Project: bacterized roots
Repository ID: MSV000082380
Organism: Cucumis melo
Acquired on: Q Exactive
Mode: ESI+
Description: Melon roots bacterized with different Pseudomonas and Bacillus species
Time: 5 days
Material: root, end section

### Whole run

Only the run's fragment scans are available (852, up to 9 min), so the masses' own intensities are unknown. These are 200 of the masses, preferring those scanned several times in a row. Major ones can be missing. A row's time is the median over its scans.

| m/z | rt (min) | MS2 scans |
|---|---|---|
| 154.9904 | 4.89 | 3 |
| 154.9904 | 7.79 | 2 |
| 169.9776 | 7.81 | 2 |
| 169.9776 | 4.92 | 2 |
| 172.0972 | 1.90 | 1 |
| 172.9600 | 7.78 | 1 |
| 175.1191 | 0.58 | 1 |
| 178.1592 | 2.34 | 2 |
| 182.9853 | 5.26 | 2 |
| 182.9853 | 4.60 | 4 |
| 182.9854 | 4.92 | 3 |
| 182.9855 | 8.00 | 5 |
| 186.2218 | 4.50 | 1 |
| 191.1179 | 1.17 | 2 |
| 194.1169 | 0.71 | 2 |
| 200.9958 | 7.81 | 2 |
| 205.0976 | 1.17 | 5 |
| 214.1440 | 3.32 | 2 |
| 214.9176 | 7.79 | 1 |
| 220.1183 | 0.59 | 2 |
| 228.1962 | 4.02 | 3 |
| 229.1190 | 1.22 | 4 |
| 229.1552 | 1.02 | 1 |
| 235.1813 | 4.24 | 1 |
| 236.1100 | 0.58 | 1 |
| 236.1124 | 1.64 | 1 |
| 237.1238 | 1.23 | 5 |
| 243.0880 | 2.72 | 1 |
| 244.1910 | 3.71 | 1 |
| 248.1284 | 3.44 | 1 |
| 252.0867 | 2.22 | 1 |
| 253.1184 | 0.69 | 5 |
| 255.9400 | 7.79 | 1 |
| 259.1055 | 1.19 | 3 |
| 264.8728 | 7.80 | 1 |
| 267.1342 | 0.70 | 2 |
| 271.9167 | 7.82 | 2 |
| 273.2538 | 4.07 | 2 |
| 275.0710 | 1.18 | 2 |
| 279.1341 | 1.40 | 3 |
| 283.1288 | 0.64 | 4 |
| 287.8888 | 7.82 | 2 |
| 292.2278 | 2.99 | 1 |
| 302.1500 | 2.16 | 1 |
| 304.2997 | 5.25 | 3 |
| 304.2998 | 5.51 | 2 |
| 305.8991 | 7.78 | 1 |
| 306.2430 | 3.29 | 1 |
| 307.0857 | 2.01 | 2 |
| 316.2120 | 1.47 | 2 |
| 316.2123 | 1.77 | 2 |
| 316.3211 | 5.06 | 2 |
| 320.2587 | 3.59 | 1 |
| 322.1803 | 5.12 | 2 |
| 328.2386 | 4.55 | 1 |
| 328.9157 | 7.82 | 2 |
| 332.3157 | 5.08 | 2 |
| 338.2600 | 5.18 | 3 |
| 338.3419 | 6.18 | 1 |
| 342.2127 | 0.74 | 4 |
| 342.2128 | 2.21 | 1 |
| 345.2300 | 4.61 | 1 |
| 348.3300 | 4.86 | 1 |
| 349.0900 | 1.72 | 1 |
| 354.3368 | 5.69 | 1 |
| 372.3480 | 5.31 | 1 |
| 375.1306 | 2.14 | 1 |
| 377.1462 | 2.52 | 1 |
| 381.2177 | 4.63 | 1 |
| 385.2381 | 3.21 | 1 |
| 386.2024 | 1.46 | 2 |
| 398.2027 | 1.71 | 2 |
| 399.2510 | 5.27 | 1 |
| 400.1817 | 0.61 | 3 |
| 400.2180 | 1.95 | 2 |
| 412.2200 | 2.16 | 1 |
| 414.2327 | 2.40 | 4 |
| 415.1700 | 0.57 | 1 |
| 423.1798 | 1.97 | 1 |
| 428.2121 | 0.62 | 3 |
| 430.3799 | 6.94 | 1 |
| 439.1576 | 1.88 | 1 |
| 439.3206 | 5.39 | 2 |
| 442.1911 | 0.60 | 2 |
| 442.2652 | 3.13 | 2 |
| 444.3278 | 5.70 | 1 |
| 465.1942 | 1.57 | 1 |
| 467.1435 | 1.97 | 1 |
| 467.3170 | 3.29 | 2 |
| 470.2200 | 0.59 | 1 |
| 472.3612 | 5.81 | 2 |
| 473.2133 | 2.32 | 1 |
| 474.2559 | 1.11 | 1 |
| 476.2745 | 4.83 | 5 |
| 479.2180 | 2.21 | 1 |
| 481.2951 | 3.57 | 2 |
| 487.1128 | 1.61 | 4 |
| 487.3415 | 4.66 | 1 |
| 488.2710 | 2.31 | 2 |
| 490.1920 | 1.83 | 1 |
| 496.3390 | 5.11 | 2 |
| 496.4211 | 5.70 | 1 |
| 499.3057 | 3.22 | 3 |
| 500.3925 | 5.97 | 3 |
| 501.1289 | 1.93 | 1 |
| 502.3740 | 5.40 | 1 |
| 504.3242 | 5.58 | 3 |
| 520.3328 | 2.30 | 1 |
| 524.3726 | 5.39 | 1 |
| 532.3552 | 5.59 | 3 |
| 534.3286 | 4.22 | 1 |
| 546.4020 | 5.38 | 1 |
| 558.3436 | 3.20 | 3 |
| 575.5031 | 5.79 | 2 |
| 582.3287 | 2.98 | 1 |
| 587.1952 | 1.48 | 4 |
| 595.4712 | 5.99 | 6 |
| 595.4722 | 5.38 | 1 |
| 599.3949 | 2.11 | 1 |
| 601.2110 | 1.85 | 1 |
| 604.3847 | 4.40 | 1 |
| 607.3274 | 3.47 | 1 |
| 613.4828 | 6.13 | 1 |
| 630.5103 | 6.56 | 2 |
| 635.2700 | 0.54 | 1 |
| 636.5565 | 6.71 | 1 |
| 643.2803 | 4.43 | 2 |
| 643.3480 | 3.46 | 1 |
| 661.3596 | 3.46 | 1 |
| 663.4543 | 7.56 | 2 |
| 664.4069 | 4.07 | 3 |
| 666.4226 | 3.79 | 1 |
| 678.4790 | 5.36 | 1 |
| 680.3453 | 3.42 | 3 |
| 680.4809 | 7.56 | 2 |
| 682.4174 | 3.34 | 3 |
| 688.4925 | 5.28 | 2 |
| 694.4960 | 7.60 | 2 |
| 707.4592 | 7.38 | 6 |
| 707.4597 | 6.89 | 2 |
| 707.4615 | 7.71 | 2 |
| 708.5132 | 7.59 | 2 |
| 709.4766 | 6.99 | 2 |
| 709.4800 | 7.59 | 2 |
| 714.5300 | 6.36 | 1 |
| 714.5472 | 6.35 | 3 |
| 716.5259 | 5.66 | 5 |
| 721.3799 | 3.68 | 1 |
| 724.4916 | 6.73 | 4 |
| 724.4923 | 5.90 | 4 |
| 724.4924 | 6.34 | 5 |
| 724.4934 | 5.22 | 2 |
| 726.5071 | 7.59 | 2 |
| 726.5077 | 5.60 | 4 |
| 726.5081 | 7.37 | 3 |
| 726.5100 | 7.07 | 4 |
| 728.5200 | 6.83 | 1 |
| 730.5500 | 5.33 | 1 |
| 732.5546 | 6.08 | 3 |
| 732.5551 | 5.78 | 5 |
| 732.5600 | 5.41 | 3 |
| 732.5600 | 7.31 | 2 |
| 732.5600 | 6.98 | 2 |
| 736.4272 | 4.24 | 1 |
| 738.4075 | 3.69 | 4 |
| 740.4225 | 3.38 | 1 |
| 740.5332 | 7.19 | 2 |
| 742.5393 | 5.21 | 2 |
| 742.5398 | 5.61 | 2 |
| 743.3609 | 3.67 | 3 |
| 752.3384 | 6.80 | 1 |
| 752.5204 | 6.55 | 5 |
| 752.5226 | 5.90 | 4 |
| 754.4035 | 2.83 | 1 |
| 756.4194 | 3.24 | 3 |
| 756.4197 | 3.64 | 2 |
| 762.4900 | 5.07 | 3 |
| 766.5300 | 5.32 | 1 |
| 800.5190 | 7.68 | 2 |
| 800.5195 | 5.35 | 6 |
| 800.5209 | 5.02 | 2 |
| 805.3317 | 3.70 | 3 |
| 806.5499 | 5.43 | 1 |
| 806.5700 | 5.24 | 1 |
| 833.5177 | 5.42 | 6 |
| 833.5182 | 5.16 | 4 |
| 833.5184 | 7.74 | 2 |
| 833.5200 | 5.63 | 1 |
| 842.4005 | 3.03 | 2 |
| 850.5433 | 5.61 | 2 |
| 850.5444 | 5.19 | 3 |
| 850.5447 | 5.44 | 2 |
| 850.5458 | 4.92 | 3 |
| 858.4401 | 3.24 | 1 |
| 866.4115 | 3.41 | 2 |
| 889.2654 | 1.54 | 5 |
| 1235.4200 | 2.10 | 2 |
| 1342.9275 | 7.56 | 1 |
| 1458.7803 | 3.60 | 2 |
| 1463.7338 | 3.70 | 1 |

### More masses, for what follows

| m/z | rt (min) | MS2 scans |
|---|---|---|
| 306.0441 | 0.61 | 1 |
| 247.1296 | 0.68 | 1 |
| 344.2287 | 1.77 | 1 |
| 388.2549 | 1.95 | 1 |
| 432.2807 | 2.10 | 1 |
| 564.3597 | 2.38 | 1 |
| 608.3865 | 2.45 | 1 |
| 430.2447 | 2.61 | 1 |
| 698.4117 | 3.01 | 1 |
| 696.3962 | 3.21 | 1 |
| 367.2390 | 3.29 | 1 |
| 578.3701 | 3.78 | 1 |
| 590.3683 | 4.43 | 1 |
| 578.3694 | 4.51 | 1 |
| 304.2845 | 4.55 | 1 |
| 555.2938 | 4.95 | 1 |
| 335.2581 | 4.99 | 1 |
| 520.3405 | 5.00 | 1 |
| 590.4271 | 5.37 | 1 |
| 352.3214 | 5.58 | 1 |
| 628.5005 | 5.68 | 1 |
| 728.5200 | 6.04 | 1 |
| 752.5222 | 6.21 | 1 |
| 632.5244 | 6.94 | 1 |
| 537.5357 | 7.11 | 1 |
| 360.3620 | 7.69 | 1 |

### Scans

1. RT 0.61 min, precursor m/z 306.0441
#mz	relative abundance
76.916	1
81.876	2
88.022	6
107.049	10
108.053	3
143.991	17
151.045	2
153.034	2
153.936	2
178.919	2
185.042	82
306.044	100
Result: Likely CN(C)C(=S)SC1OC(CO)C(O)C(O)C1O (C9H17NO5S2, [M+Na]+). Estimated probability 0.74.
Possible structures for C9H17NO5S2 [M+Na]+ (probability): CN(C)C(=S)SC1OC(CO)C(O)C(O)C1O: 0.74 | other: 0.26
Assigned peaks: 88.022 C3H6NS+ | 107.049 C7H7O+ | 143.991 C3H7NNaS2+ | 185.042 C6H10NaO5+ | 306.044 precursor

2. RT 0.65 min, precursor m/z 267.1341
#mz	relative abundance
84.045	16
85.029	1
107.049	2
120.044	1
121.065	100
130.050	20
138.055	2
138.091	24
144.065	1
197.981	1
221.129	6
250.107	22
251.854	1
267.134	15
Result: Likely gamma-glutamyltyramine, NC(CCC(=O)NCCc1ccc(O)cc1)C(=O)O (C13H18N2O4, [M+H]+). Estimated probability 0.72. Likely class: Carboxylic acids and derivatives.
Possible structures for C13H18N2O4 [M+H]+ (probability): gamma-glutamyltyramine, NC(CCC(=O)NCCc1ccc(O)cc1)C(=O)O: 0.72 | NC(=O)CCC(NCCc1ccc(O)cc1)C(=O)O: 0.03 | other: 0.25
Assigned peaks: 84.045 C4H6NO+ | 121.065 C8H9O+ | 130.050 C5H8NO3+ | 138.091 C8H12NO+ | 221.129 C12H17N2O2+ (CH2O2 lost) | 250.107 C13H16NO4+ (NH3 lost) | 267.134 precursor

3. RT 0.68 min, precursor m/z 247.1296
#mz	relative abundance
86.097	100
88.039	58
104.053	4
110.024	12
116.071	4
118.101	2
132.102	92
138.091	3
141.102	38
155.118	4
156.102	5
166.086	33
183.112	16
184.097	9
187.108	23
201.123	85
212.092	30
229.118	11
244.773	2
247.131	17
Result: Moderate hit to aspartylleucine, CC(C)CC(NC(=O)C(N)CC(=O)O)C(=O)O; C10H18N2O5 as [M+H]+. The formula is firmer than the structure. Class: Organic acids and derivatives > Carboxylic acids and derivatives.
Assigned peaks: 86.097 C5H12N+ | 88.039 C3H6NO2+ | 110.024 C5H4NO2+ | 116.071 C5H10NO2+ | 132.102 C6H14NO2+ | 141.102 C7H13N2O+ | 155.118 C8H15N2O+ (C2H4O4 lost) | 156.102 C8H14NO2+ (C2H5NO3 lost) | 166.086 C9H12NO2+ | 183.112 C9H15N2O2+ (CH2O2 + H2O lost) | 184.097 C9H14NO3+ (CH5NO2 lost) | 187.108 C8H15N2O3+ (C2H4O2 lost) | 201.123 C9H17N2O3+ (CH2O2 lost) | 212.092 C10H14NO4+ (H2O + NH3 lost) | 229.118 C10H17N2O4+ (H2O lost) | 247.131 precursor

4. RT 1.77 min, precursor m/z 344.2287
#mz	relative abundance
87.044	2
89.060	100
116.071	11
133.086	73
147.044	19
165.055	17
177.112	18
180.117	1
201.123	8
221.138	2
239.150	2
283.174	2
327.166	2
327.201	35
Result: Best structure, with high confidence: heptaethylene glycol, OCCOCCOCCOCCOCCOCCOCCO (C14H30O8, [M+NH4]+). Estimated probability 0.94. Likely class: Organooxygen compounds.
Possible structures for C14H30O8 [M+NH4]+ (probability): heptaethylene glycol, OCCOCCOCCOCCOCCOCCOCCO: 0.94 | other: 0.06
Assigned peaks: 89.060 C4H9O2+ | 133.086 C6H13O3+ | 147.044 C9H7O2+ | 165.055 C9H9O3+ | 177.112 C8H17O4+ | 327.201 C14H31O8+ (NH3 lost)

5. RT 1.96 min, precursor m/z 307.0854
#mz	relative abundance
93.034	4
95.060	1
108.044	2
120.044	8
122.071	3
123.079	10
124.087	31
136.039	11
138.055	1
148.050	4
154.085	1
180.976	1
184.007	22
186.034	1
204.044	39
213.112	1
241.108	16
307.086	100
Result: Likely Cc1cc(C)nc(NS(=O)(=O)c2ccc(NC=O)cc2)n1 (C13H14N4O3S, [M+H]+). Estimated probability 0.73. Likely class: Benzene and substituted derivatives.
Possible structures for C13H14N4O3S [M+H]+ (probability): Cc1cc(C)nc(NS(=O)(=O)c2ccc(NC=O)cc2)n1: 0.73 | other: 0.27
Assigned peaks: 93.034 C6H5O+ | 108.044 C6H6NO+ | 120.044 C7H6NO+ | 122.071 C6H8N3+ | 123.079 C6H9N3+• | 124.087 C6H10N3+ | 136.039 C7H6NO2+ | 148.050 C7H6N3O+ | 184.007 C7H6NO3S+ | 204.044 C6H10N3O3S+ | 241.108 C13H13N4O+ (H2O2S lost) | 307.086 precursor

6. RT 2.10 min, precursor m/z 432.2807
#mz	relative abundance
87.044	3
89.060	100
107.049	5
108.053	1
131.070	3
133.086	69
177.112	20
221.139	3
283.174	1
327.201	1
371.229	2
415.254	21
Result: Likely Nonaethylene glycol, OCCOCCOCCOCCOCCOCCOCCOCCOCCO (C18H38O10, [M+NH4]+). Estimated probability 0.88. Likely class: Organooxygen compounds.
Possible structures for C18H38O10 [M+NH4]+ (probability): Nonaethylene glycol, OCCOCCOCCOCCOCCOCCOCCOCCOCCO: 0.88 | other: 0.12
Assigned peaks: 89.060 C4H9O2+ | 107.049 C7H7O+ | 133.086 C6H13O3+ | 177.112 C8H17O4+ | 415.254 C18H39O10+ (NH3 lost)

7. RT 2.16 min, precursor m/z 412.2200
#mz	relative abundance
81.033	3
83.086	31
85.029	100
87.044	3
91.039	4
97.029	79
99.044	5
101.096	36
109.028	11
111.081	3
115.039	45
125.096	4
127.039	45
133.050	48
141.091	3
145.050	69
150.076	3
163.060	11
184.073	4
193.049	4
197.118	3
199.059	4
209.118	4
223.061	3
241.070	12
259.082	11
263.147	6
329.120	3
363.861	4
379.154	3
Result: Likely 3-Hexenylvicianoside, CCC=CCCOC1OC(COC2OCC(O)C(O)C2O)C(O)C(O)C1O or a close isomer (C17H30O10, [M+NH4]+). Estimated probability 0.74. Likely class: Fatty Acyls.
Possible structures for C17H30O10 [M+NH4]+ (probability): 3-Hexenylvicianoside, CCC=CCCOC1OC(COC2OCC(O)C(O)C2O)C(O)C(O)C1O: 0.40 | CCC=CCCOC1OC(COC2OC(CO)C(O)C2O)C(O)C(O)C1O: 0.09 | CCC=CCCOC1OC(COC2OCC(O)(CO)C2O)C(O)C(O)C1O: 0.04 | other: 0.47
Assigned peaks: 83.086 C6H11+ | 85.029 C4H5O2+ | 91.039 C3H7O3+ | 97.029 C5H5O2+ | 99.044 C5H7O2+ | 101.096 C6H13O+ | 109.028 C6H5O2+ | 115.039 C5H7O3+ | 125.096 C8H13O+ | 127.039 C6H7O3+ | 133.050 C5H9O4+ | 145.050 C6H9O4+ | 163.060 C6H11O5+ | 199.059 C9H11O5+

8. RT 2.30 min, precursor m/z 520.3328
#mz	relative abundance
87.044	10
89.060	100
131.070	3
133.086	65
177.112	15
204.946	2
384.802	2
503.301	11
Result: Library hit: undecaethylene glycol; C22H46O12; [M+NH4]+; OCCOCCOCCOCCOCCOCCOCCOCCOCCOCCOCCO. Class: Organooxygen compounds.
Assigned peaks: 87.044 C4H7O2+ | 89.060 C4H9O2+ | 131.070 C6H11O3+ | 133.086 C6H13O3+ | 177.112 C8H17O4+

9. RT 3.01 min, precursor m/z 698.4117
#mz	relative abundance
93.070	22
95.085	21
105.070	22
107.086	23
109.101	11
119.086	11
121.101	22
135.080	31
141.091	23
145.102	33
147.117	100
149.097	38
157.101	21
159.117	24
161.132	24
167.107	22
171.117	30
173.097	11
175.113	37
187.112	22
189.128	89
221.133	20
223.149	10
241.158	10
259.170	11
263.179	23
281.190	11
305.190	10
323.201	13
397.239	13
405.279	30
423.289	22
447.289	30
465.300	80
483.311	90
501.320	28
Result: [M+NH4]+ of C36H56O12; a weak lead is CC(C)(O)CCC(=O)C(C)(O)C1C(O)CC2(C)C3CC=C4C(CC(OC5OC(CO)C(O)C(O)C5O)C(=O)C4(C)C)C3(C)C(=O)CC12C or something close to it. Estimated probability 0.51.
Possible structures for C36H56O12 [M+NH4]+ (probability): CC(C)(O)CCC(=O)C(C)(O)C1C(O)CC2(C)C3CC=C4C(CC(OC5OC(CO)C(O)C(O)C5O)C(=O)C4(C)C)C3(C)C(=O)CC12C: 0.12 | CC1(C)C(=O)C(OC2OC(CO)C(O)C(O)C2O)CC2C1=CCC1C2(C)C(=O)CC2(C)C(C3(C)OC(C(C)(C)O)CC3O)C(O)CC12C: 0.03 | other: 0.85
Assigned peaks: 93.070 C7H9+ | 95.085 C7H11+ | 105.070 C8H9+ | 107.086 C8H11+ | 109.101 C8H13+ | 119.086 C9H11+ | 121.101 C9H13+ | 135.080 C9H11O+ | 141.091 C8H13O2+ | 145.102 C11H13+ | 147.117 C11H15+ | 149.097 C10H13O+ | 157.101 C12H13+ | 159.117 C12H15+ | 161.132 C12H17+ | 167.107 C10H15O2+ | 171.117 C13H15+ | 173.097 C12H13O+ | 175.113 C12H15O+ | 187.112 C13H15O+ | 189.128 C13H17O+ | 221.133 C17H17+ | 223.149 C17H19+ | 241.158 C17H21O+ | 259.170 C17H23O2+ | 263.179 C20H23+ | 281.190 C20H25O+ | 305.190 C22H25O+ | 323.201 C22H27O2+ | 501.320 C30H45O6+

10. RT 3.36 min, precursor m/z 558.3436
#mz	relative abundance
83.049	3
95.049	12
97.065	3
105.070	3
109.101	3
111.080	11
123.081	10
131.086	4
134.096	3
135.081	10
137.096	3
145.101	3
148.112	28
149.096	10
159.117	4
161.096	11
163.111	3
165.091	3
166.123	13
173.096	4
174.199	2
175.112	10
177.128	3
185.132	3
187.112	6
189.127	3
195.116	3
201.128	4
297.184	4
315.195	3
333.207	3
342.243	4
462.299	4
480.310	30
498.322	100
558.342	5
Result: Likely CC(=O)OC(C)(C)C=CC(=O)C(C)(O)C1C(O)CC2(C)C3CC=C4C(CC(N)C(=O)C4(C)C)C3(C)C(=O)CC12C (C32H47NO7, [M+H]+). Estimated probability 0.71. Likely class: Steroids and steroid derivatives.
Possible structures for C32H47NO7 [M+H]+ (probability): CC(=O)OC(C)(C)C=CC(=O)C(C)(O)C1C(O)CC2(C)C3CC=C4C(CC(N)C(=O)C4(C)C)C3(C)C(=O)CC12C: 0.71 | other: 0.29
Assigned peaks: 95.049 C6H7O+ | 111.080 C7H11O+ | 123.081 C8H11O+ | 135.081 C9H11O+ | 148.112 C10H14N+ | 149.096 C10H13O+ | 159.117 C12H15+ | 161.096 C11H13O+ | 166.123 C10H16NO+ | 175.112 C12H15O+ | 187.112 C13H15O+ | 297.184 C20H25O2+ | 462.299 C30H40NO3+ | 480.310 C30H42NO4+ (C2H6O3 lost) | 498.322 C30H44NO5+ (C2H4O2 lost) | 558.342 precursor

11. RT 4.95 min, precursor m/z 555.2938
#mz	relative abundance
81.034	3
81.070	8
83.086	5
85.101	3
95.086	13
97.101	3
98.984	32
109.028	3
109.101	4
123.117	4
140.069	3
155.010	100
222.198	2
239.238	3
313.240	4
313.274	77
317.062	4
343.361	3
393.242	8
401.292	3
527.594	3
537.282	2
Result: Likely the lipid LPI 16:0 (C25H49O12P, [M+H-H2O]+). Estimated probability 0.82.
Assigned peaks: 81.070 C6H9+ | 83.086 C6H11+ | 95.086 C7H11+ | 98.984 H4O4P+ | 109.101 C8H13+ | 155.010 C3H8O5P+ | 313.274 C19H37O3+ | 393.242 C19H38O6P+

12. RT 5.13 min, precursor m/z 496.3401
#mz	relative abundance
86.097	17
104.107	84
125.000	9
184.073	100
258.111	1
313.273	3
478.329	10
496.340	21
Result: LPC 16:0, C24H50NO7P, [M+H]+; lysophosphatidylcholine by its class-specific fragments. Branching and the place of the chain on the backbone are not determined.
Assigned peaks: 86.097 C5H12N+ | 104.107 C5H14NO+ | 125.000 C2H6O4P+ | 184.073 C5H15NO4P+ | 478.329 C24H49NO6P+ (H2O lost) | 496.340 precursor

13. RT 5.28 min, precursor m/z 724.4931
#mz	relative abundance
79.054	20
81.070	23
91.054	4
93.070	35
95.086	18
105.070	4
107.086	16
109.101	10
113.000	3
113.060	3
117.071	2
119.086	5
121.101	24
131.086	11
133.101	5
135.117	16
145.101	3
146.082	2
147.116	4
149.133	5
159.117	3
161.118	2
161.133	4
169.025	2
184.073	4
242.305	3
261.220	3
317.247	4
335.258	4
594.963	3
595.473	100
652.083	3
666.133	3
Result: Likely CCC=CCC=CCC=CCCCCCCCC(=O)OCC(COP(=O)(O)OC)OC(=O)CCCCCCCC=CCC=CCC=CCC or a close isomer (C40H67O8P, [M+NH4]+). Estimated probability 0.80.
Assigned peaks: 79.054 C6H7+ | 81.070 C6H9+ | 91.054 C7H7+ | 93.070 C7H9+ | 95.086 C7H11+ | 105.070 C8H9+ | 107.086 C8H11+ | 109.101 C8H13+ | 119.086 C9H11+ | 121.101 C9H13+ | 131.086 C10H11+ | 133.101 C10H13+ | 135.117 C10H15+ | 149.133 C11H17+ | 161.133 C12H17+ | 317.247 C21H33O2+ | 595.473 C39H63O4+

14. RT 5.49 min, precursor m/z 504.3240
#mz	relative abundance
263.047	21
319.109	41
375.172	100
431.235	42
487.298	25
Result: Tentatively CC(C)(C)c1cc2c(c(C(C)(C)C)c1)OP(=O)(O)Oc1c(cc(C(C)(C)C)cc1C(C)(C)C)C2 (C29H43O4P, [M+NH4]+). Estimated probability 0.63.
Possible structures for C29H43O4P [M+NH4]+ (probability): CC(C)(C)c1cc2c(c(C(C)(C)C)c1)OP(=O)(O)Oc1c(cc(C(C)(C)C)cc1C(C)(C)C)C2: 0.63 | other: 0.37
Assigned peaks: 263.047 C13H12O4P+ | 319.109 C17H20O4P+ | 375.172 C21H28O4P+ | 431.235 C25H36O4P+ (C4H11N lost) | 487.298 C29H44O4P+ (NH3 lost)

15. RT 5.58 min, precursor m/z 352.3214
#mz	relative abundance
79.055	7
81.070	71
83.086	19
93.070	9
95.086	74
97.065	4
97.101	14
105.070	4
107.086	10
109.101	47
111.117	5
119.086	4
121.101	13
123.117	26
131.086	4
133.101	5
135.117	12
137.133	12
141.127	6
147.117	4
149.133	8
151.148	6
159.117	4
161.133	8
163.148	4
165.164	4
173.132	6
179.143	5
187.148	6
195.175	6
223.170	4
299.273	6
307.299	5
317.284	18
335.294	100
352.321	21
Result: A weak lead: FA 22:3, C22H38O2, [M+NH4]+. Estimated probability 0.55.
Assigned peaks: 79.055 C6H7+ | 81.070 C6H9+ | 83.086 C6H11+ | 93.070 C7H9+ | 95.086 C7H11+ | 97.065 C6H9O+ | 97.101 C7H13+ | 107.086 C8H11+ | 109.101 C8H13+ | 111.117 C8H15+ | 119.086 C9H11+ | 121.101 C9H13+ | 123.117 C9H15+ | 131.086 C10H11+ | 133.101 C10H13+ | 135.117 C10H15+ | 137.133 C10H17+ | 141.127 C9H17O+ | 149.133 C11H17+ | 151.148 C11H19+ | 159.117 C12H15+ | 161.133 C12H17+ | 163.148 C12H19+ | 165.164 C12H21+ | 173.132 C13H17+ | 179.143 C12H19O+ | 187.148 C14H19+ | 195.175 C13H23O+ | 223.170 C14H23O2+ | 299.273 C22H35+ (2 H2O + NH3 lost) | 307.299 C21H39O+ (CH3NO lost) | 317.284 C22H37O+ (H2O + NH3 lost) | 335.294 C22H39O2+ (NH3 lost) | 352.321 precursor

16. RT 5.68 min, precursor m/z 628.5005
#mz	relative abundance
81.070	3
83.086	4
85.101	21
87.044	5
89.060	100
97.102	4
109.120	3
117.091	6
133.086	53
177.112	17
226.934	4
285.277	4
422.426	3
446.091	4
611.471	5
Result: [M+NH4]+ of C32H66O10; a weak lead is CCCCCCCCCCCCCCOCCOCCOCCOCCOCCOCCOCCOCCOCCO or something close to it. Estimated probability 0.69. Likely class: Organooxygen compounds.
Assigned peaks: 83.086 C6H11+ | 85.101 C6H13+ | 87.044 C4H7O2+ | 89.060 C4H9O2+ | 97.102 C7H13+ | 117.091 C6H13O2+ | 133.086 C6H13O3+ | 177.112 C8H17O4+ | 611.471 C32H67O10+ (NH3 lost)

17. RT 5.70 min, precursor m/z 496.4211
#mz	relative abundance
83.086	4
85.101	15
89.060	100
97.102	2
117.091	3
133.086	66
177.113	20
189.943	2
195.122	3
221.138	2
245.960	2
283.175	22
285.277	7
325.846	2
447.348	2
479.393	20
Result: [M+NH4]+ of C26H54O7; a weak lead is 3,6,9,12,15,18-Hexaoxadotriacontan-1-ol, CCCCCCCCCCCCCCOCCOCCOCCOCCOCCOCCO or something close to it. Estimated probability 0.59. Likely class: Organooxygen compounds.
Assigned peaks: 85.101 C6H13+ | 283.175 C12H27O7+ | 479.393 C26H55O7+ (NH3 lost)

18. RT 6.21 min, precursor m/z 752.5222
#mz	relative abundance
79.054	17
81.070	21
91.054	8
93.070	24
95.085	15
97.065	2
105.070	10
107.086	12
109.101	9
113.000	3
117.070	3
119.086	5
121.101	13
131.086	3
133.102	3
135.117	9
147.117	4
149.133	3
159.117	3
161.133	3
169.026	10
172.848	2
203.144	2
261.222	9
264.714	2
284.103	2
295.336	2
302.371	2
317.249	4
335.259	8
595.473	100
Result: [M+NH4]+ of C42H71O8P; a weak lead is CCC=CCC=CCC=CCC=CCCCCC(=O)OC(COC(=O)CCCCCCCC=CCC=CCCCCCC)COP(=O)(O)OCC or something close to it. Estimated probability 0.52.
Assigned peaks: 79.054 C6H7+ | 81.070 C6H9+ | 91.054 C7H7+ | 93.070 C7H9+ | 95.085 C7H11+ | 105.070 C8H9+ | 107.086 C8H11+ | 109.101 C8H13+ | 119.086 C9H11+ | 121.101 C9H13+ | 135.117 C10H15+ | 169.026 C4H10O5P+ | 261.222 C18H29O+ | 335.259 C21H35O3+ | 595.473 C39H63O4+

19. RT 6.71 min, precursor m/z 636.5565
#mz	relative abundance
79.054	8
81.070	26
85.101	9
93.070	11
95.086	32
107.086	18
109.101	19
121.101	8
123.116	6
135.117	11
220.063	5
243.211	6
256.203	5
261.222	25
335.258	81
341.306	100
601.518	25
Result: Lipid: DG 18:0_18:3 (C39H70O5, [M+NH4]+).
Assigned peaks: 79.054 C6H7+ | 81.070 C6H9+ | 85.101 C6H13+ | 93.070 C7H9+ | 95.086 C7H11+ | 107.086 C8H11+ | 109.101 C8H13+ | 121.101 C9H13+ | 123.116 C9H15+ | 135.117 C10H15+ | 243.211 C18H27+ | 261.222 C18H29O+ | 335.258 C21H35O3+ | 341.306 C21H41O3+ | 601.518 C39H69O4+ (H2O + NH3 lost)

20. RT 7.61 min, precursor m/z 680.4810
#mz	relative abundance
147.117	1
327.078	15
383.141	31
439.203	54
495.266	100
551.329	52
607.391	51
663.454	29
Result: Likely Tris(2,4-di-tert-butylphenyl)phosphate, CC(C)(C)c1ccc(OP(=O)(Oc2ccc(C(C)(C)C)cc2C(C)(C)C)Oc2ccc(C(C)(C)C)cc2C(C)(C)C)c(C(C)(C)C)c1 (C42H63O4P, [M+NH4]+). Estimated probability 0.84. Likely class: Organic phosphoric acids and derivatives.
Possible structures for C42H63O4P [M+NH4]+ (probability): Tris(2,4-di-tert-butylphenyl)phosphate, CC(C)(C)c1ccc(OP(=O)(Oc2ccc(C(C)(C)C)cc2C(C)(C)C)Oc2ccc(C(C)(C)C)cc2C(C)(C)C)c(C(C)(C)C)c1: 0.84 | other: 0.16
Assigned peaks: 327.078 C18H16O4P+ | 383.141 C22H24O4P+ | 439.203 C26H32O4P+ | 495.266 C30H40O4P+ | 551.329 C34H48O4P+ | 607.391 C38H56O4P+ (C4H11N lost) | 663.454 C42H64O4P+ (NH3 lost)

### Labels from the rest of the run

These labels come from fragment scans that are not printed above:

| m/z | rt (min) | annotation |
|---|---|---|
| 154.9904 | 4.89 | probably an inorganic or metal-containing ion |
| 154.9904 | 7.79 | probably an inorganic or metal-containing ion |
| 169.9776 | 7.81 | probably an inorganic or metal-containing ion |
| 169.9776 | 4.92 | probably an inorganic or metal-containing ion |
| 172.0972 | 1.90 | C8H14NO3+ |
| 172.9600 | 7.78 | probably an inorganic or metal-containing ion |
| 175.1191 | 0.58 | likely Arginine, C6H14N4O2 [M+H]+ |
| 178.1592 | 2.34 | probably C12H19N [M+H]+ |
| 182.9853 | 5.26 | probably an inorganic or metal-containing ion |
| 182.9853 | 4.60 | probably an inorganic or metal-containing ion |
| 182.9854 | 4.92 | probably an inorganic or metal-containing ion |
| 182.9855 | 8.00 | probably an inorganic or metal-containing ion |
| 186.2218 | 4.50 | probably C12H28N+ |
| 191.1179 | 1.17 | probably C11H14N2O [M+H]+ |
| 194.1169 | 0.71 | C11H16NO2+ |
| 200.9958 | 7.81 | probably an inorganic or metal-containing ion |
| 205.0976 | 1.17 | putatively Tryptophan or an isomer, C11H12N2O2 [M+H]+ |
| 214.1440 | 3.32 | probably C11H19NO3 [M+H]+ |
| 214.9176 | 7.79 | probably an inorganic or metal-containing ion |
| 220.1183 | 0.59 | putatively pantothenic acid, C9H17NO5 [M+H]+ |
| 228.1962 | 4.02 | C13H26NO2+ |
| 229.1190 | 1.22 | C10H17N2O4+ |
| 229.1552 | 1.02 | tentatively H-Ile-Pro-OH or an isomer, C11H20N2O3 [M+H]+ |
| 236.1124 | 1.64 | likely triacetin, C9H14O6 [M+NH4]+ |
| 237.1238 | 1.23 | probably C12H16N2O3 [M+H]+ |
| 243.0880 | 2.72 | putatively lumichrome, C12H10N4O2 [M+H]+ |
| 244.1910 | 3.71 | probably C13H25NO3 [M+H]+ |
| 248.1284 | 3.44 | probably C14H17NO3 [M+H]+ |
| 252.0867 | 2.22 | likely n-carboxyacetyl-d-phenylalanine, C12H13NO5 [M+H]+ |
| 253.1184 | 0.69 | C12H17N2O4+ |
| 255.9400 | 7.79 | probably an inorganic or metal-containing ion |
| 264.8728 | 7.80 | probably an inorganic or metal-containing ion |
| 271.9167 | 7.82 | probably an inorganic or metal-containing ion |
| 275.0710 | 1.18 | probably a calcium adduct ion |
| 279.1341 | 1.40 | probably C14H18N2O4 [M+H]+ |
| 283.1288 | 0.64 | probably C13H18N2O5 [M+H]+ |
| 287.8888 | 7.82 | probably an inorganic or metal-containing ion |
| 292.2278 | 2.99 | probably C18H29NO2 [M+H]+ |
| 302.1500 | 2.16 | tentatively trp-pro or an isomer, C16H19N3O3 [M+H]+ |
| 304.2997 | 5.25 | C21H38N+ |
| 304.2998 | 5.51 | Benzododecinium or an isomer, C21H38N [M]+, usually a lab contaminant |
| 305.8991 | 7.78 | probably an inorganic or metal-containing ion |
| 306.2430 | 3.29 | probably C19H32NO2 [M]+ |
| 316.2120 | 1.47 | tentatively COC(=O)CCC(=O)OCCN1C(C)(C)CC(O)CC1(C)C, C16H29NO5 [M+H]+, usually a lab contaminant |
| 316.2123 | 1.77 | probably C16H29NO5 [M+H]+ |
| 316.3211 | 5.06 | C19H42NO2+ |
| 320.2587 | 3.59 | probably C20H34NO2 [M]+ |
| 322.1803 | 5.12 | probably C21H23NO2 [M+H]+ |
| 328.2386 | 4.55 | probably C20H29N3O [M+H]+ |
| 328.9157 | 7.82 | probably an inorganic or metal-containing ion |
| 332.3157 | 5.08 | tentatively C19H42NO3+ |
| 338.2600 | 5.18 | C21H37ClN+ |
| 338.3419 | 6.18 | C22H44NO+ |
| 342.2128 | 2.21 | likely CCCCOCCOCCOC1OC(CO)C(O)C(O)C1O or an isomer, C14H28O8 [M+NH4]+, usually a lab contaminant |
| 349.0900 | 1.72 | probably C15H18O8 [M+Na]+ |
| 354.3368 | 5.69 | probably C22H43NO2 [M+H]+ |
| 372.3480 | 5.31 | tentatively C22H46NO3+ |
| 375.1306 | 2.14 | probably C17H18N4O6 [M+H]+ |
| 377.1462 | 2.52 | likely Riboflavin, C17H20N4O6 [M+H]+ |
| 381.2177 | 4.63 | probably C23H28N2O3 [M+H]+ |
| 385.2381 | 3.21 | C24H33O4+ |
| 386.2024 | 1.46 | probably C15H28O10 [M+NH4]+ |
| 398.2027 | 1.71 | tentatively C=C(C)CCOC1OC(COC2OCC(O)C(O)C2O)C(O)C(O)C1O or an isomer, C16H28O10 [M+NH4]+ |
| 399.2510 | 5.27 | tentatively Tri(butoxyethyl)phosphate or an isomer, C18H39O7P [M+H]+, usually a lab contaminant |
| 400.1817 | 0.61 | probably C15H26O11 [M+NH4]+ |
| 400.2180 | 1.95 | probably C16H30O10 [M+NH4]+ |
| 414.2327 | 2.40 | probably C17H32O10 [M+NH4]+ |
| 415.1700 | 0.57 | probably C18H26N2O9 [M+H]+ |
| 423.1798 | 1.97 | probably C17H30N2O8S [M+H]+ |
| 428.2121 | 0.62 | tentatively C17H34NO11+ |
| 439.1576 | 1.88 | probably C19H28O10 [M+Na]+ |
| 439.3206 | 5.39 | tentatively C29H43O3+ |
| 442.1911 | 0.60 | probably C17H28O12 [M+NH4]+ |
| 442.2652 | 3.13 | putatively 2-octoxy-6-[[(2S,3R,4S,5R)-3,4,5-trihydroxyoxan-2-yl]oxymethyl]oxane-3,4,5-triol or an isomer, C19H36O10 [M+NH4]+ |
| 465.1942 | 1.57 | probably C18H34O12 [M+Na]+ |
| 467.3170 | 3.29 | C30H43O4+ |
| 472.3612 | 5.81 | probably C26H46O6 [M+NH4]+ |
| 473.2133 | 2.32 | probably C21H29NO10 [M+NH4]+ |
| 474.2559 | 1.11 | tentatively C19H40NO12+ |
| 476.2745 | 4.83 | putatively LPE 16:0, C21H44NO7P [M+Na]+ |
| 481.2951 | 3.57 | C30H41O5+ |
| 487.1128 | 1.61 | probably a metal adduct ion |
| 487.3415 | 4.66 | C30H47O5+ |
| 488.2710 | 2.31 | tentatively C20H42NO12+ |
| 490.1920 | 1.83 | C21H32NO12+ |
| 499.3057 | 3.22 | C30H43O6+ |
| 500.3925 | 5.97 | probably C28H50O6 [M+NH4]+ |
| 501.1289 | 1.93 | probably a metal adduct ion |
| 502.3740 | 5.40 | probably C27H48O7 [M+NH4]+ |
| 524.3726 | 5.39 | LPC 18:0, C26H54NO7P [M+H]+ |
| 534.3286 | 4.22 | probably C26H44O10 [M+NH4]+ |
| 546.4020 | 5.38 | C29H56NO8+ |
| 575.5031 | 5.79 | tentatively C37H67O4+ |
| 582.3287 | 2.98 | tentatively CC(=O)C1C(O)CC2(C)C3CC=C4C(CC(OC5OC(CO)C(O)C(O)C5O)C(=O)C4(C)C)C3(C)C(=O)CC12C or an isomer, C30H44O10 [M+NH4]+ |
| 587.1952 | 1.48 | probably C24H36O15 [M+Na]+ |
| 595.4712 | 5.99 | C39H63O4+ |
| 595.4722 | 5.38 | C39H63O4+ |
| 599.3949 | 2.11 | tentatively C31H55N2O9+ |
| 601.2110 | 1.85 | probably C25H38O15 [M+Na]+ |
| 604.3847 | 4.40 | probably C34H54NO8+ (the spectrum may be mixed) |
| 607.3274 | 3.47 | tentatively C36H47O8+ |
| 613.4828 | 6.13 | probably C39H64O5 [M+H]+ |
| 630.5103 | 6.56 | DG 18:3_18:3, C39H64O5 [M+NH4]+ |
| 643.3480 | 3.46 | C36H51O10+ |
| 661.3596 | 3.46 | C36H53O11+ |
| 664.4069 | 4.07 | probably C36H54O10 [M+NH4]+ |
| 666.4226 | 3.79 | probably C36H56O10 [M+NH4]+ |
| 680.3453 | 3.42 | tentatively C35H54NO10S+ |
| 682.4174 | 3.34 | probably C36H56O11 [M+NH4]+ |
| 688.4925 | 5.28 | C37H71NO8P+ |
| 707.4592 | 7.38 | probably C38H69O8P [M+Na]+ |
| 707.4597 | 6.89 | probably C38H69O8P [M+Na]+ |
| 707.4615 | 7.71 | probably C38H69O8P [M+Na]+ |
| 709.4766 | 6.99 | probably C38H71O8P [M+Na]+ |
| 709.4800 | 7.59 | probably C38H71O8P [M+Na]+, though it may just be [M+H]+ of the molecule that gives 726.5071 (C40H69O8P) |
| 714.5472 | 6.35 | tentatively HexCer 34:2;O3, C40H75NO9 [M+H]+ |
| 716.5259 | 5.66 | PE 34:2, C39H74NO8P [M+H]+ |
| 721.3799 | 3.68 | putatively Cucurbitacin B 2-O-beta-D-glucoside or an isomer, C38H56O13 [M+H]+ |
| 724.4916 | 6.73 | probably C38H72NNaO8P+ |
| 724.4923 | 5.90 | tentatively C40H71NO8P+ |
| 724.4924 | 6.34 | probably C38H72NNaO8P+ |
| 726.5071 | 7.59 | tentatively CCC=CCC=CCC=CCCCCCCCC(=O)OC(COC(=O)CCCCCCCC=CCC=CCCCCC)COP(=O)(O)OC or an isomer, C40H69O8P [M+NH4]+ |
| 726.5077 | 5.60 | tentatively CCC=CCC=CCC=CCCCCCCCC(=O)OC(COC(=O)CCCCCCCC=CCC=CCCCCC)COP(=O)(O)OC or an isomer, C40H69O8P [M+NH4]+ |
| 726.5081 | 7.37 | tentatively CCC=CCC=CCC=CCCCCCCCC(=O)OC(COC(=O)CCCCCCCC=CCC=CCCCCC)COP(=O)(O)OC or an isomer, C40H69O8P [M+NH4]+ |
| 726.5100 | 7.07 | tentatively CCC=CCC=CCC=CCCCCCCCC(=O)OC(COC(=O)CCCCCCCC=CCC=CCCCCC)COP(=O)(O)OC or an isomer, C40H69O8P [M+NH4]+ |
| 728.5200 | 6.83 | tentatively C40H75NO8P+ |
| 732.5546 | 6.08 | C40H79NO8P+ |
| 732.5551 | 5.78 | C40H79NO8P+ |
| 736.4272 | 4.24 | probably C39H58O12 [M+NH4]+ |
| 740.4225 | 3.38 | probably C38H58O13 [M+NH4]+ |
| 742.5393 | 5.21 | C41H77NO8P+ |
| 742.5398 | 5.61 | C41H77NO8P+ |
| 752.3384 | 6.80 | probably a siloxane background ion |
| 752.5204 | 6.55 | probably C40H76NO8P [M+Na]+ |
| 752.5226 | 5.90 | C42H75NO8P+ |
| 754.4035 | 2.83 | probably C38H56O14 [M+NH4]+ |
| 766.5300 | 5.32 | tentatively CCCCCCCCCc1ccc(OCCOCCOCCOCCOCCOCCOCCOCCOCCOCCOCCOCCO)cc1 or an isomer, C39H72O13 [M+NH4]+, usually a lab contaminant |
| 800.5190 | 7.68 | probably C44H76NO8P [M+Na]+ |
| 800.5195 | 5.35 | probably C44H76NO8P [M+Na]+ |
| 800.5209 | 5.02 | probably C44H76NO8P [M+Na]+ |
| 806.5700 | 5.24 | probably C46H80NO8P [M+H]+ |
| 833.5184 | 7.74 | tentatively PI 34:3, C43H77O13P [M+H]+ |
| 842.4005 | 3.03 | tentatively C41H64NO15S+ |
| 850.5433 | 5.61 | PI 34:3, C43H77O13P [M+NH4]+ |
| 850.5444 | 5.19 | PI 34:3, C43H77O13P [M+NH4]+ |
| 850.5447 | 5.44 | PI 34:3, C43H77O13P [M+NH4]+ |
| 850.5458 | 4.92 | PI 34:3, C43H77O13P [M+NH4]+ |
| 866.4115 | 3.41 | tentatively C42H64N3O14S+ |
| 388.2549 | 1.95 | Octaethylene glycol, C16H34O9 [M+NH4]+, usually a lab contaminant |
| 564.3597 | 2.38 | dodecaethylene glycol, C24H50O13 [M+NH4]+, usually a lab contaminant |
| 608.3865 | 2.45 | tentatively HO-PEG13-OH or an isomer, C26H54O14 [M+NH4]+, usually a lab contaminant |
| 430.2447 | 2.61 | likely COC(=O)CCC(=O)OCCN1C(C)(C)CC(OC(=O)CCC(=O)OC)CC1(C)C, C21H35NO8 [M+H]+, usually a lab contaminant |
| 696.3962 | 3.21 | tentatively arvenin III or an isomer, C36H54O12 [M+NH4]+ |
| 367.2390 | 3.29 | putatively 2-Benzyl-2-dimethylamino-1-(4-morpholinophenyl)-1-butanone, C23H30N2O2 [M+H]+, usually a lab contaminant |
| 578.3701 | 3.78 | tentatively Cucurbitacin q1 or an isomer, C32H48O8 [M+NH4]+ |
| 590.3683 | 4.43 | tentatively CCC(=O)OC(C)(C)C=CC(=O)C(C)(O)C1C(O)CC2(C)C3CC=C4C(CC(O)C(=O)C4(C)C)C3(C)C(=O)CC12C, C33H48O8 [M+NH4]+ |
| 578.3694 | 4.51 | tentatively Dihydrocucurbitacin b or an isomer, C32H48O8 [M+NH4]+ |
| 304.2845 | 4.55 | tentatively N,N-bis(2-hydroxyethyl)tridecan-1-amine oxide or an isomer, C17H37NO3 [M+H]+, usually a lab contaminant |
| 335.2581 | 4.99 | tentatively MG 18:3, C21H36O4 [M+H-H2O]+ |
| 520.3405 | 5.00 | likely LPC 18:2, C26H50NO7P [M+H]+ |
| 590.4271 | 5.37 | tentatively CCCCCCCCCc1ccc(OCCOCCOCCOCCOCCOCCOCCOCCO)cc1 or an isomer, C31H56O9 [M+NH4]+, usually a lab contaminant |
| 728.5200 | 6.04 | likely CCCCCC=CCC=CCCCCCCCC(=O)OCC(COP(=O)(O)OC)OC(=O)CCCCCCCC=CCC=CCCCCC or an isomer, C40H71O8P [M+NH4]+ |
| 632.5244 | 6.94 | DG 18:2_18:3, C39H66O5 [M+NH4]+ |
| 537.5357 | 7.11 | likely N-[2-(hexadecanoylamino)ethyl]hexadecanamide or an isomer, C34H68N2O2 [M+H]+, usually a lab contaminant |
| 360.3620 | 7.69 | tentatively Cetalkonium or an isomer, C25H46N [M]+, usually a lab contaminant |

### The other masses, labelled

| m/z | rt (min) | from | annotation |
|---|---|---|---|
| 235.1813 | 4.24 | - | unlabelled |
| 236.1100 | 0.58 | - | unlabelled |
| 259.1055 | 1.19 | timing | probably [M+Na]+ of the molecule that gives 237.1238 (C12H16N2O3) |
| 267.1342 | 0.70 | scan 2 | likely gamma-glutamyltyramine, C13H18N2O4 [M+H]+ |
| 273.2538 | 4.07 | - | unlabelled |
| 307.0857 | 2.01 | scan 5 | likely Cc1cc(C)nc(NS(=O)(=O)c2ccc(NC=O)cc2)n1, C13H14N4O3S [M+H]+ |
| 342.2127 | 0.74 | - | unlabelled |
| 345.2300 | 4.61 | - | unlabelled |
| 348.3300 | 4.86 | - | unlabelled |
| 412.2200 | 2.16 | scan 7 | likely 3-Hexenylvicianoside or an isomer, C17H30O10 [M+NH4]+ |
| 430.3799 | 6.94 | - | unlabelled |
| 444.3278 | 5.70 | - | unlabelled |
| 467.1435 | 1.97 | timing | probably [M+2Na-H]+ of the molecule that gives 423.1798 (C17H30N2O8S) |
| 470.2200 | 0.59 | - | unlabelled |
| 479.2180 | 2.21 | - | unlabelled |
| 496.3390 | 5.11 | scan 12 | LPC 16:0, C24H50NO7P [M+H]+ |
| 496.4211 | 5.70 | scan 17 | tentatively 3,6,9,12,15,18-Hexaoxadotriacontan-1-ol or an isomer, C26H54O7 [M+NH4]+, usually a lab contaminant |
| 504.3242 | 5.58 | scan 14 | tentatively CC(C)(C)c1cc2c(c(C(C)(C)C)c1)OP(=O)(O)Oc1c(cc(C(C)(C)C)cc1C(C)(C)C)C2, C29H43O4P [M+NH4]+, usually a lab contaminant |
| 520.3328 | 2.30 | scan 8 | putatively undecaethylene glycol, C22H46O12 [M+NH4]+, usually a lab contaminant |
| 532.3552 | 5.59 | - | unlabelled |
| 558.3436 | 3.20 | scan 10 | likely CC(=O)OC(C)(C)C=CC(=O)C(C)(O)C1C(O)CC2(C)C3CC=C4C(CC(N)C(=O)C4(C)C)C3(C)C(=O)CC12C, C32H47NO7 [M+H]+ |
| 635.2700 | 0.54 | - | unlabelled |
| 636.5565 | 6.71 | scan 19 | DG 18:0_18:3, C39H70O5 [M+NH4]+ |
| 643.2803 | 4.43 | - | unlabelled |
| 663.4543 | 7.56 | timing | probably [M+H]+ of the molecule that gives 680.4809 (likely Tris(2,4-di-tert-butylphenyl)phosphate), usually a lab contaminant |
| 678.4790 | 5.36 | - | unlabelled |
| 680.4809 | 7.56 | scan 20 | likely Tris(2,4-di-tert-butylphenyl)phosphate, C42H63O4P [M+NH4]+, usually a lab contaminant |
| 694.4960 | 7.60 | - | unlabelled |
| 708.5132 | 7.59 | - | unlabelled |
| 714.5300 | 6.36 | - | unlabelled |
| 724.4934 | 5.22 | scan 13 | likely CCC=CCC=CCC=CCCCCCCCC(=O)OCC(COP(=O)(O)OC)OC(=O)CCCCCCCC=CCC=CCC=CCC or an isomer, C40H67O8P [M+NH4]+ |
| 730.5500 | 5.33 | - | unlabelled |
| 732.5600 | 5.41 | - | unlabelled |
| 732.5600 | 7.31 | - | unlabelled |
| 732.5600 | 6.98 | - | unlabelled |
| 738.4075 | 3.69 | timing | probably [M+NH4]+ of the molecule that gives 721.3799 (putatively Cucurbitacin B 2-O-beta-D-glucoside or an isomer) |
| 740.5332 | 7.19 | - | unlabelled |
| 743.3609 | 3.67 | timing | probably [M+Na]+ of the molecule that gives 721.3799 (putatively Cucurbitacin B 2-O-beta-D-glucoside or an isomer) |
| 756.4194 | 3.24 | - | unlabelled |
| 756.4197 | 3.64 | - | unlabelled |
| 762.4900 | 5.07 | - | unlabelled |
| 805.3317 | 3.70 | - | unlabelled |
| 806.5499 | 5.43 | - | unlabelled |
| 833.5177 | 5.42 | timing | probably [M+H]+ of the molecule that gives 850.5447 (PI 34:3) |
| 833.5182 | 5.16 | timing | probably [M+H]+ of the molecule that gives 850.5444 (PI 34:3) |
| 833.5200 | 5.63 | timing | probably [M+H]+ of the molecule that gives 850.5433 (PI 34:3) |
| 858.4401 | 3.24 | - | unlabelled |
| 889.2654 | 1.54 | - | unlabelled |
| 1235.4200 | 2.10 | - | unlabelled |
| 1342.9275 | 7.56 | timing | probably [2M+NH4]+ of the molecule that gives 680.4809 (likely Tris(2,4-di-tert-butylphenyl)phosphate), usually a lab contaminant |
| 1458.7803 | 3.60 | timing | probably [2M+NH4]+ of the molecule that gives 721.3799 (putatively Cucurbitacin B 2-O-beta-D-glucoside or an isomer) |
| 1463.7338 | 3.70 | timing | probably [2M+Na]+ of the molecule that gives 721.3799 (putatively Cucurbitacin B 2-O-beta-D-glucoside or an isomer) |
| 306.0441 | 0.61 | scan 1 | likely CN(C)C(=S)SC1OC(CO)C(O)C(O)C1O, C9H17NO5S2 [M+Na]+ |
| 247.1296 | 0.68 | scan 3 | tentatively aspartylleucine or an isomer, C10H18N2O5 [M+H]+ |
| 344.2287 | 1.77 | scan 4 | heptaethylene glycol, C14H30O8 [M+NH4]+, usually a lab contaminant |
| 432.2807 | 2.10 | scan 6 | likely Nonaethylene glycol, C18H38O10 [M+NH4]+, usually a lab contaminant |
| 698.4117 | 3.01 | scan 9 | tentatively CC(C)(O)CCC(=O)C(C)(O)C1C(O)CC2(C)C3CC=C4C(CC(OC5OC(CO)C(O)C(O)C5O)C(=O)C4(C)C)C3(C)C(=O)CC12C or an isomer, C36H56O12 [M+NH4]+ |
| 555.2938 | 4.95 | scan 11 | likely LPI 16:0, C25H49O12P [M+H-H2O]+ |
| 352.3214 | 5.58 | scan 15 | tentatively FA 22:3, C22H38O2 [M+NH4]+ |
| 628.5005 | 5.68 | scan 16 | tentatively CCCCCCCCCCCCCCOCCOCCOCCOCCOCCOCCOCCOCCOCCO or an isomer, C32H66O10 [M+NH4]+, usually a lab contaminant |
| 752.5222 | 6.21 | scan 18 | tentatively CCC=CCC=CCC=CCC=CCCCCC(=O)OC(COC(=O)CCCCCCCC=CCC=CCCCCCC)COP(=O)(O)OCC or an isomer, C42H71O8P [M+NH4]+ |

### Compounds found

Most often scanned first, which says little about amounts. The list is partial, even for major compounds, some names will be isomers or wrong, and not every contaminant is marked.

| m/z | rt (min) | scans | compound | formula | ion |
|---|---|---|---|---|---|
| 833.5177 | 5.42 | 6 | PI 34:3 | C43H77O13P | probably [M+H]+ |
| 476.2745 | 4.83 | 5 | putatively LPE 16:0 | C21H44NO7P | [M+Na]+ |
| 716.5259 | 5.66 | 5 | PE 34:2 | C39H74NO8P | [M+H]+ |
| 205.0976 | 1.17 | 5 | putatively Tryptophan or an isomer | C11H12N2O2 | [M+H]+ |
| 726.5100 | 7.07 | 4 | tentatively CCC=CCC=CCC=CCCCCCCCC(=O)OC(COC(=O)CCCCCCCC=CCC=CCCCCC)COP(=O)(O)OC or an isomer | C40H69O8P | [M+NH4]+ |
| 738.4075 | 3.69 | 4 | putatively Cucurbitacin B 2-O-beta-D-glucoside or an isomer | C38H56O13 | probably [M+NH4]+ |
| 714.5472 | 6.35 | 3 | tentatively HexCer 34:2;O3 | C40H75NO9 | [M+H]+ |
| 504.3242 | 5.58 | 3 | tentatively CC(C)(C)c1cc2c(c(C(C)(C)C)c1)OP(=O)(O)Oc1c(cc(C(C)(C)C)cc1C(C)(C)C)C2, usually a lab contaminant | C29H43O4P | [M+NH4]+ |
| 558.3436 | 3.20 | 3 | likely CC(=O)OC(C)(C)C=CC(=O)C(C)(O)C1C(O)CC2(C)C3CC=C4C(CC(N)C(=O)C4(C)C)C3(C)C(=O)CC12C | C32H47NO7 | [M+H]+ |
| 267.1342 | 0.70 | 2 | likely gamma-glutamyltyramine | C13H18N2O4 | [M+H]+ |
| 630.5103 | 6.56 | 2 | DG 18:3_18:3 | C39H64O5 | [M+NH4]+ |
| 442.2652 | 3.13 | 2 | putatively 2-octoxy-6-[[(2S,3R,4S,5R)-3,4,5-trihydroxyoxan-2-yl]oxymethyl]oxane-3,4,5-triol or an isomer | C19H36O10 | [M+NH4]+ |
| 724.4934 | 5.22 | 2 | likely CCC=CCC=CCC=CCCCCCCCC(=O)OCC(COP(=O)(O)OC)OC(=O)CCCCCCCC=CCC=CCC=CCC or an isomer | C40H67O8P | [M+NH4]+ |
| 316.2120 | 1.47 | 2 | tentatively COC(=O)CCC(=O)OCCN1C(C)(C)CC(O)CC1(C)C, usually a lab contaminant | C16H29NO5 | [M+H]+ |
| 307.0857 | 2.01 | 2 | likely Cc1cc(C)nc(NS(=O)(=O)c2ccc(NC=O)cc2)n1 | C13H14N4O3S | [M+H]+ |
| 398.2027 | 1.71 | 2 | tentatively C=C(C)CCOC1OC(COC2OCC(O)C(O)C2O)C(O)C(O)C1O or an isomer | C16H28O10 | [M+NH4]+ |
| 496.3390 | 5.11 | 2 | LPC 16:0 | C24H50NO7P | [M+H]+ |
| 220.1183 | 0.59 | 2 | putatively pantothenic acid | C9H17NO5 | [M+H]+ |
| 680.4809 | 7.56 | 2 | likely Tris(2,4-di-tert-butylphenyl)phosphate, usually a lab contaminant | C42H63O4P | [M+NH4]+ |
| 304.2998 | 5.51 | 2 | Benzododecinium or an isomer, usually a lab contaminant | C21H38N | [M]+ |
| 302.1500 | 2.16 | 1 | tentatively trp-pro or an isomer | C16H19N3O3 | [M+H]+ |
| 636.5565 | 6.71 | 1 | DG 18:0_18:3 | C39H70O5 | [M+NH4]+ |
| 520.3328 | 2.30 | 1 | putatively undecaethylene glycol, usually a lab contaminant | C22H46O12 | [M+NH4]+ |
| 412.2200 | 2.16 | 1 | likely 3-Hexenylvicianoside or an isomer | C17H30O10 | [M+NH4]+ |
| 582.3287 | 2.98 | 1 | tentatively CC(=O)C1C(O)CC2(C)C3CC=C4C(CC(OC5OC(CO)C(O)C(O)C5O)C(=O)C4(C)C)C3(C)C(=O)CC12C or an isomer | C30H44O10 | [M+NH4]+ |
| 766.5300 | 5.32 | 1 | tentatively CCCCCCCCCc1ccc(OCCOCCOCCOCCOCCOCCOCCOCCOCCOCCOCCOCCO)cc1 or an isomer, usually a lab contaminant | C39H72O13 | [M+NH4]+ |
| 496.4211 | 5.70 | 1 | tentatively 3,6,9,12,15,18-Hexaoxadotriacontan-1-ol or an isomer, usually a lab contaminant | C26H54O7 | [M+NH4]+ |
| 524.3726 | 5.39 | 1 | LPC 18:0 | C26H54NO7P | [M+H]+ |
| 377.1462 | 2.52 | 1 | likely Riboflavin | C17H20N4O6 | [M+H]+ |
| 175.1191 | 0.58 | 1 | likely Arginine | C6H14N4O2 | [M+H]+ |
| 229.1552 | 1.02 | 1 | tentatively H-Ile-Pro-OH or an isomer | C11H20N2O3 | [M+H]+ |
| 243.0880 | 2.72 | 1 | putatively lumichrome | C12H10N4O2 | [M+H]+ |
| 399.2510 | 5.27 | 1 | tentatively Tri(butoxyethyl)phosphate or an isomer, usually a lab contaminant | C18H39O7P | [M+H]+ |
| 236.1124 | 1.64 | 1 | likely triacetin | C9H14O6 | [M+NH4]+ |
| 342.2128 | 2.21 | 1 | likely CCCCOCCOCCOC1OC(CO)C(O)C(O)C1O or an isomer, usually a lab contaminant | C14H28O8 | [M+NH4]+ |
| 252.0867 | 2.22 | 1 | likely n-carboxyacetyl-d-phenylalanine | C12H13NO5 | [M+H]+ |
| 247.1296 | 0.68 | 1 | tentatively aspartylleucine or an isomer | C10H18N2O5 | [M+H]+ |
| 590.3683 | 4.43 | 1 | tentatively CCC(=O)OC(C)(C)C=CC(=O)C(C)(O)C1C(O)CC2(C)C3CC=C4C(CC(O)C(=O)C4(C)C)C3(C)C(=O)CC12C | C33H48O8 | [M+NH4]+ |
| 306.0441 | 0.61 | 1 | likely CN(C)C(=S)SC1OC(CO)C(O)C(O)C1O | C9H17NO5S2 | [M+Na]+ |
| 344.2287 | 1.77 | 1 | heptaethylene glycol, usually a lab contaminant | C14H30O8 | [M+NH4]+ |
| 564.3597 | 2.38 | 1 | dodecaethylene glycol, usually a lab contaminant | C24H50O13 | [M+NH4]+ |
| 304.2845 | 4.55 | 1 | tentatively N,N-bis(2-hydroxyethyl)tridecan-1-amine oxide or an isomer, usually a lab contaminant | C17H37NO3 | [M+H]+ |
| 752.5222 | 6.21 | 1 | tentatively CCC=CCC=CCC=CCC=CCCCCC(=O)OC(COC(=O)CCCCCCCC=CCC=CCCCCCC)COP(=O)(O)OCC or an isomer | C42H71O8P | [M+NH4]+ |
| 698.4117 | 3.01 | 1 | tentatively CC(C)(O)CCC(=O)C(C)(O)C1C(O)CC2(C)C3CC=C4C(CC(OC5OC(CO)C(O)C(O)C5O)C(=O)C4(C)C)C3(C)C(=O)CC12C or an isomer | C36H56O12 | [M+NH4]+ |
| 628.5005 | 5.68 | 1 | tentatively CCCCCCCCCCCCCCOCCOCCOCCOCCOCCOCCOCCOCCOCCO or an isomer, usually a lab contaminant | C32H66O10 | [M+NH4]+ |
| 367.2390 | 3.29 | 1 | putatively 2-Benzyl-2-dimethylamino-1-(4-morpholinophenyl)-1-butanone, usually a lab contaminant | C23H30N2O2 | [M+H]+ |
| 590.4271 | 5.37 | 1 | tentatively CCCCCCCCCc1ccc(OCCOCCOCCOCCOCCOCCOCCOCCO)cc1 or an isomer, usually a lab contaminant | C31H56O9 | [M+NH4]+ |
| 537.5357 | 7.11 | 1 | likely N-[2-(hexadecanoylamino)ethyl]hexadecanamide or an isomer, usually a lab contaminant | C34H68N2O2 | [M+H]+ |
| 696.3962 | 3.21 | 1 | tentatively arvenin III or an isomer | C36H54O12 | [M+NH4]+ |
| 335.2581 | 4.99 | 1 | tentatively MG 18:3 | C21H36O4 | [M+H-H2O]+ |
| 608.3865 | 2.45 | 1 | tentatively HO-PEG13-OH or an isomer, usually a lab contaminant | C26H54O14 | [M+NH4]+ |
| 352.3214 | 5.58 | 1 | tentatively FA 22:3 | C22H38O2 | [M+NH4]+ |
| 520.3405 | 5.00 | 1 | likely LPC 18:2 | C26H50NO7P | [M+H]+ |
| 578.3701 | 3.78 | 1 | tentatively Cucurbitacin q1 or an isomer | C32H48O8 | [M+NH4]+ |
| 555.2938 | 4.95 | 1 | likely LPI 16:0 | C25H49O12P | [M+H-H2O]+ |
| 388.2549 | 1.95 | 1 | Octaethylene glycol, usually a lab contaminant | C16H34O9 | [M+NH4]+ |
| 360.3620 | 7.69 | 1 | tentatively Cetalkonium or an isomer, usually a lab contaminant | C25H46N | [M]+ |
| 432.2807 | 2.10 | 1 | likely Nonaethylene glycol, usually a lab contaminant | C18H38O10 | [M+NH4]+ |
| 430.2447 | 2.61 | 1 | likely COC(=O)CCC(=O)OCCN1C(C)(C)CC(OC(=O)CCC(=O)OC)CC1(C)C, usually a lab contaminant | C21H35NO8 | [M+H]+ |
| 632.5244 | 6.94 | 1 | DG 18:2_18:3 | C39H66O5 | [M+NH4]+ |
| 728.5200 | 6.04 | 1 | likely CCCCCC=CCC=CCCCCCCCC(=O)OCC(COP(=O)(O)OC)OC(=O)CCCCCCCC=CCC=CCCCCC or an isomer | C40H71O8P | [M+NH4]+ |
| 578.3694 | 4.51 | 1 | tentatively Dihydrocucurbitacin b or an isomer | C32H48O8 | [M+NH4]+ |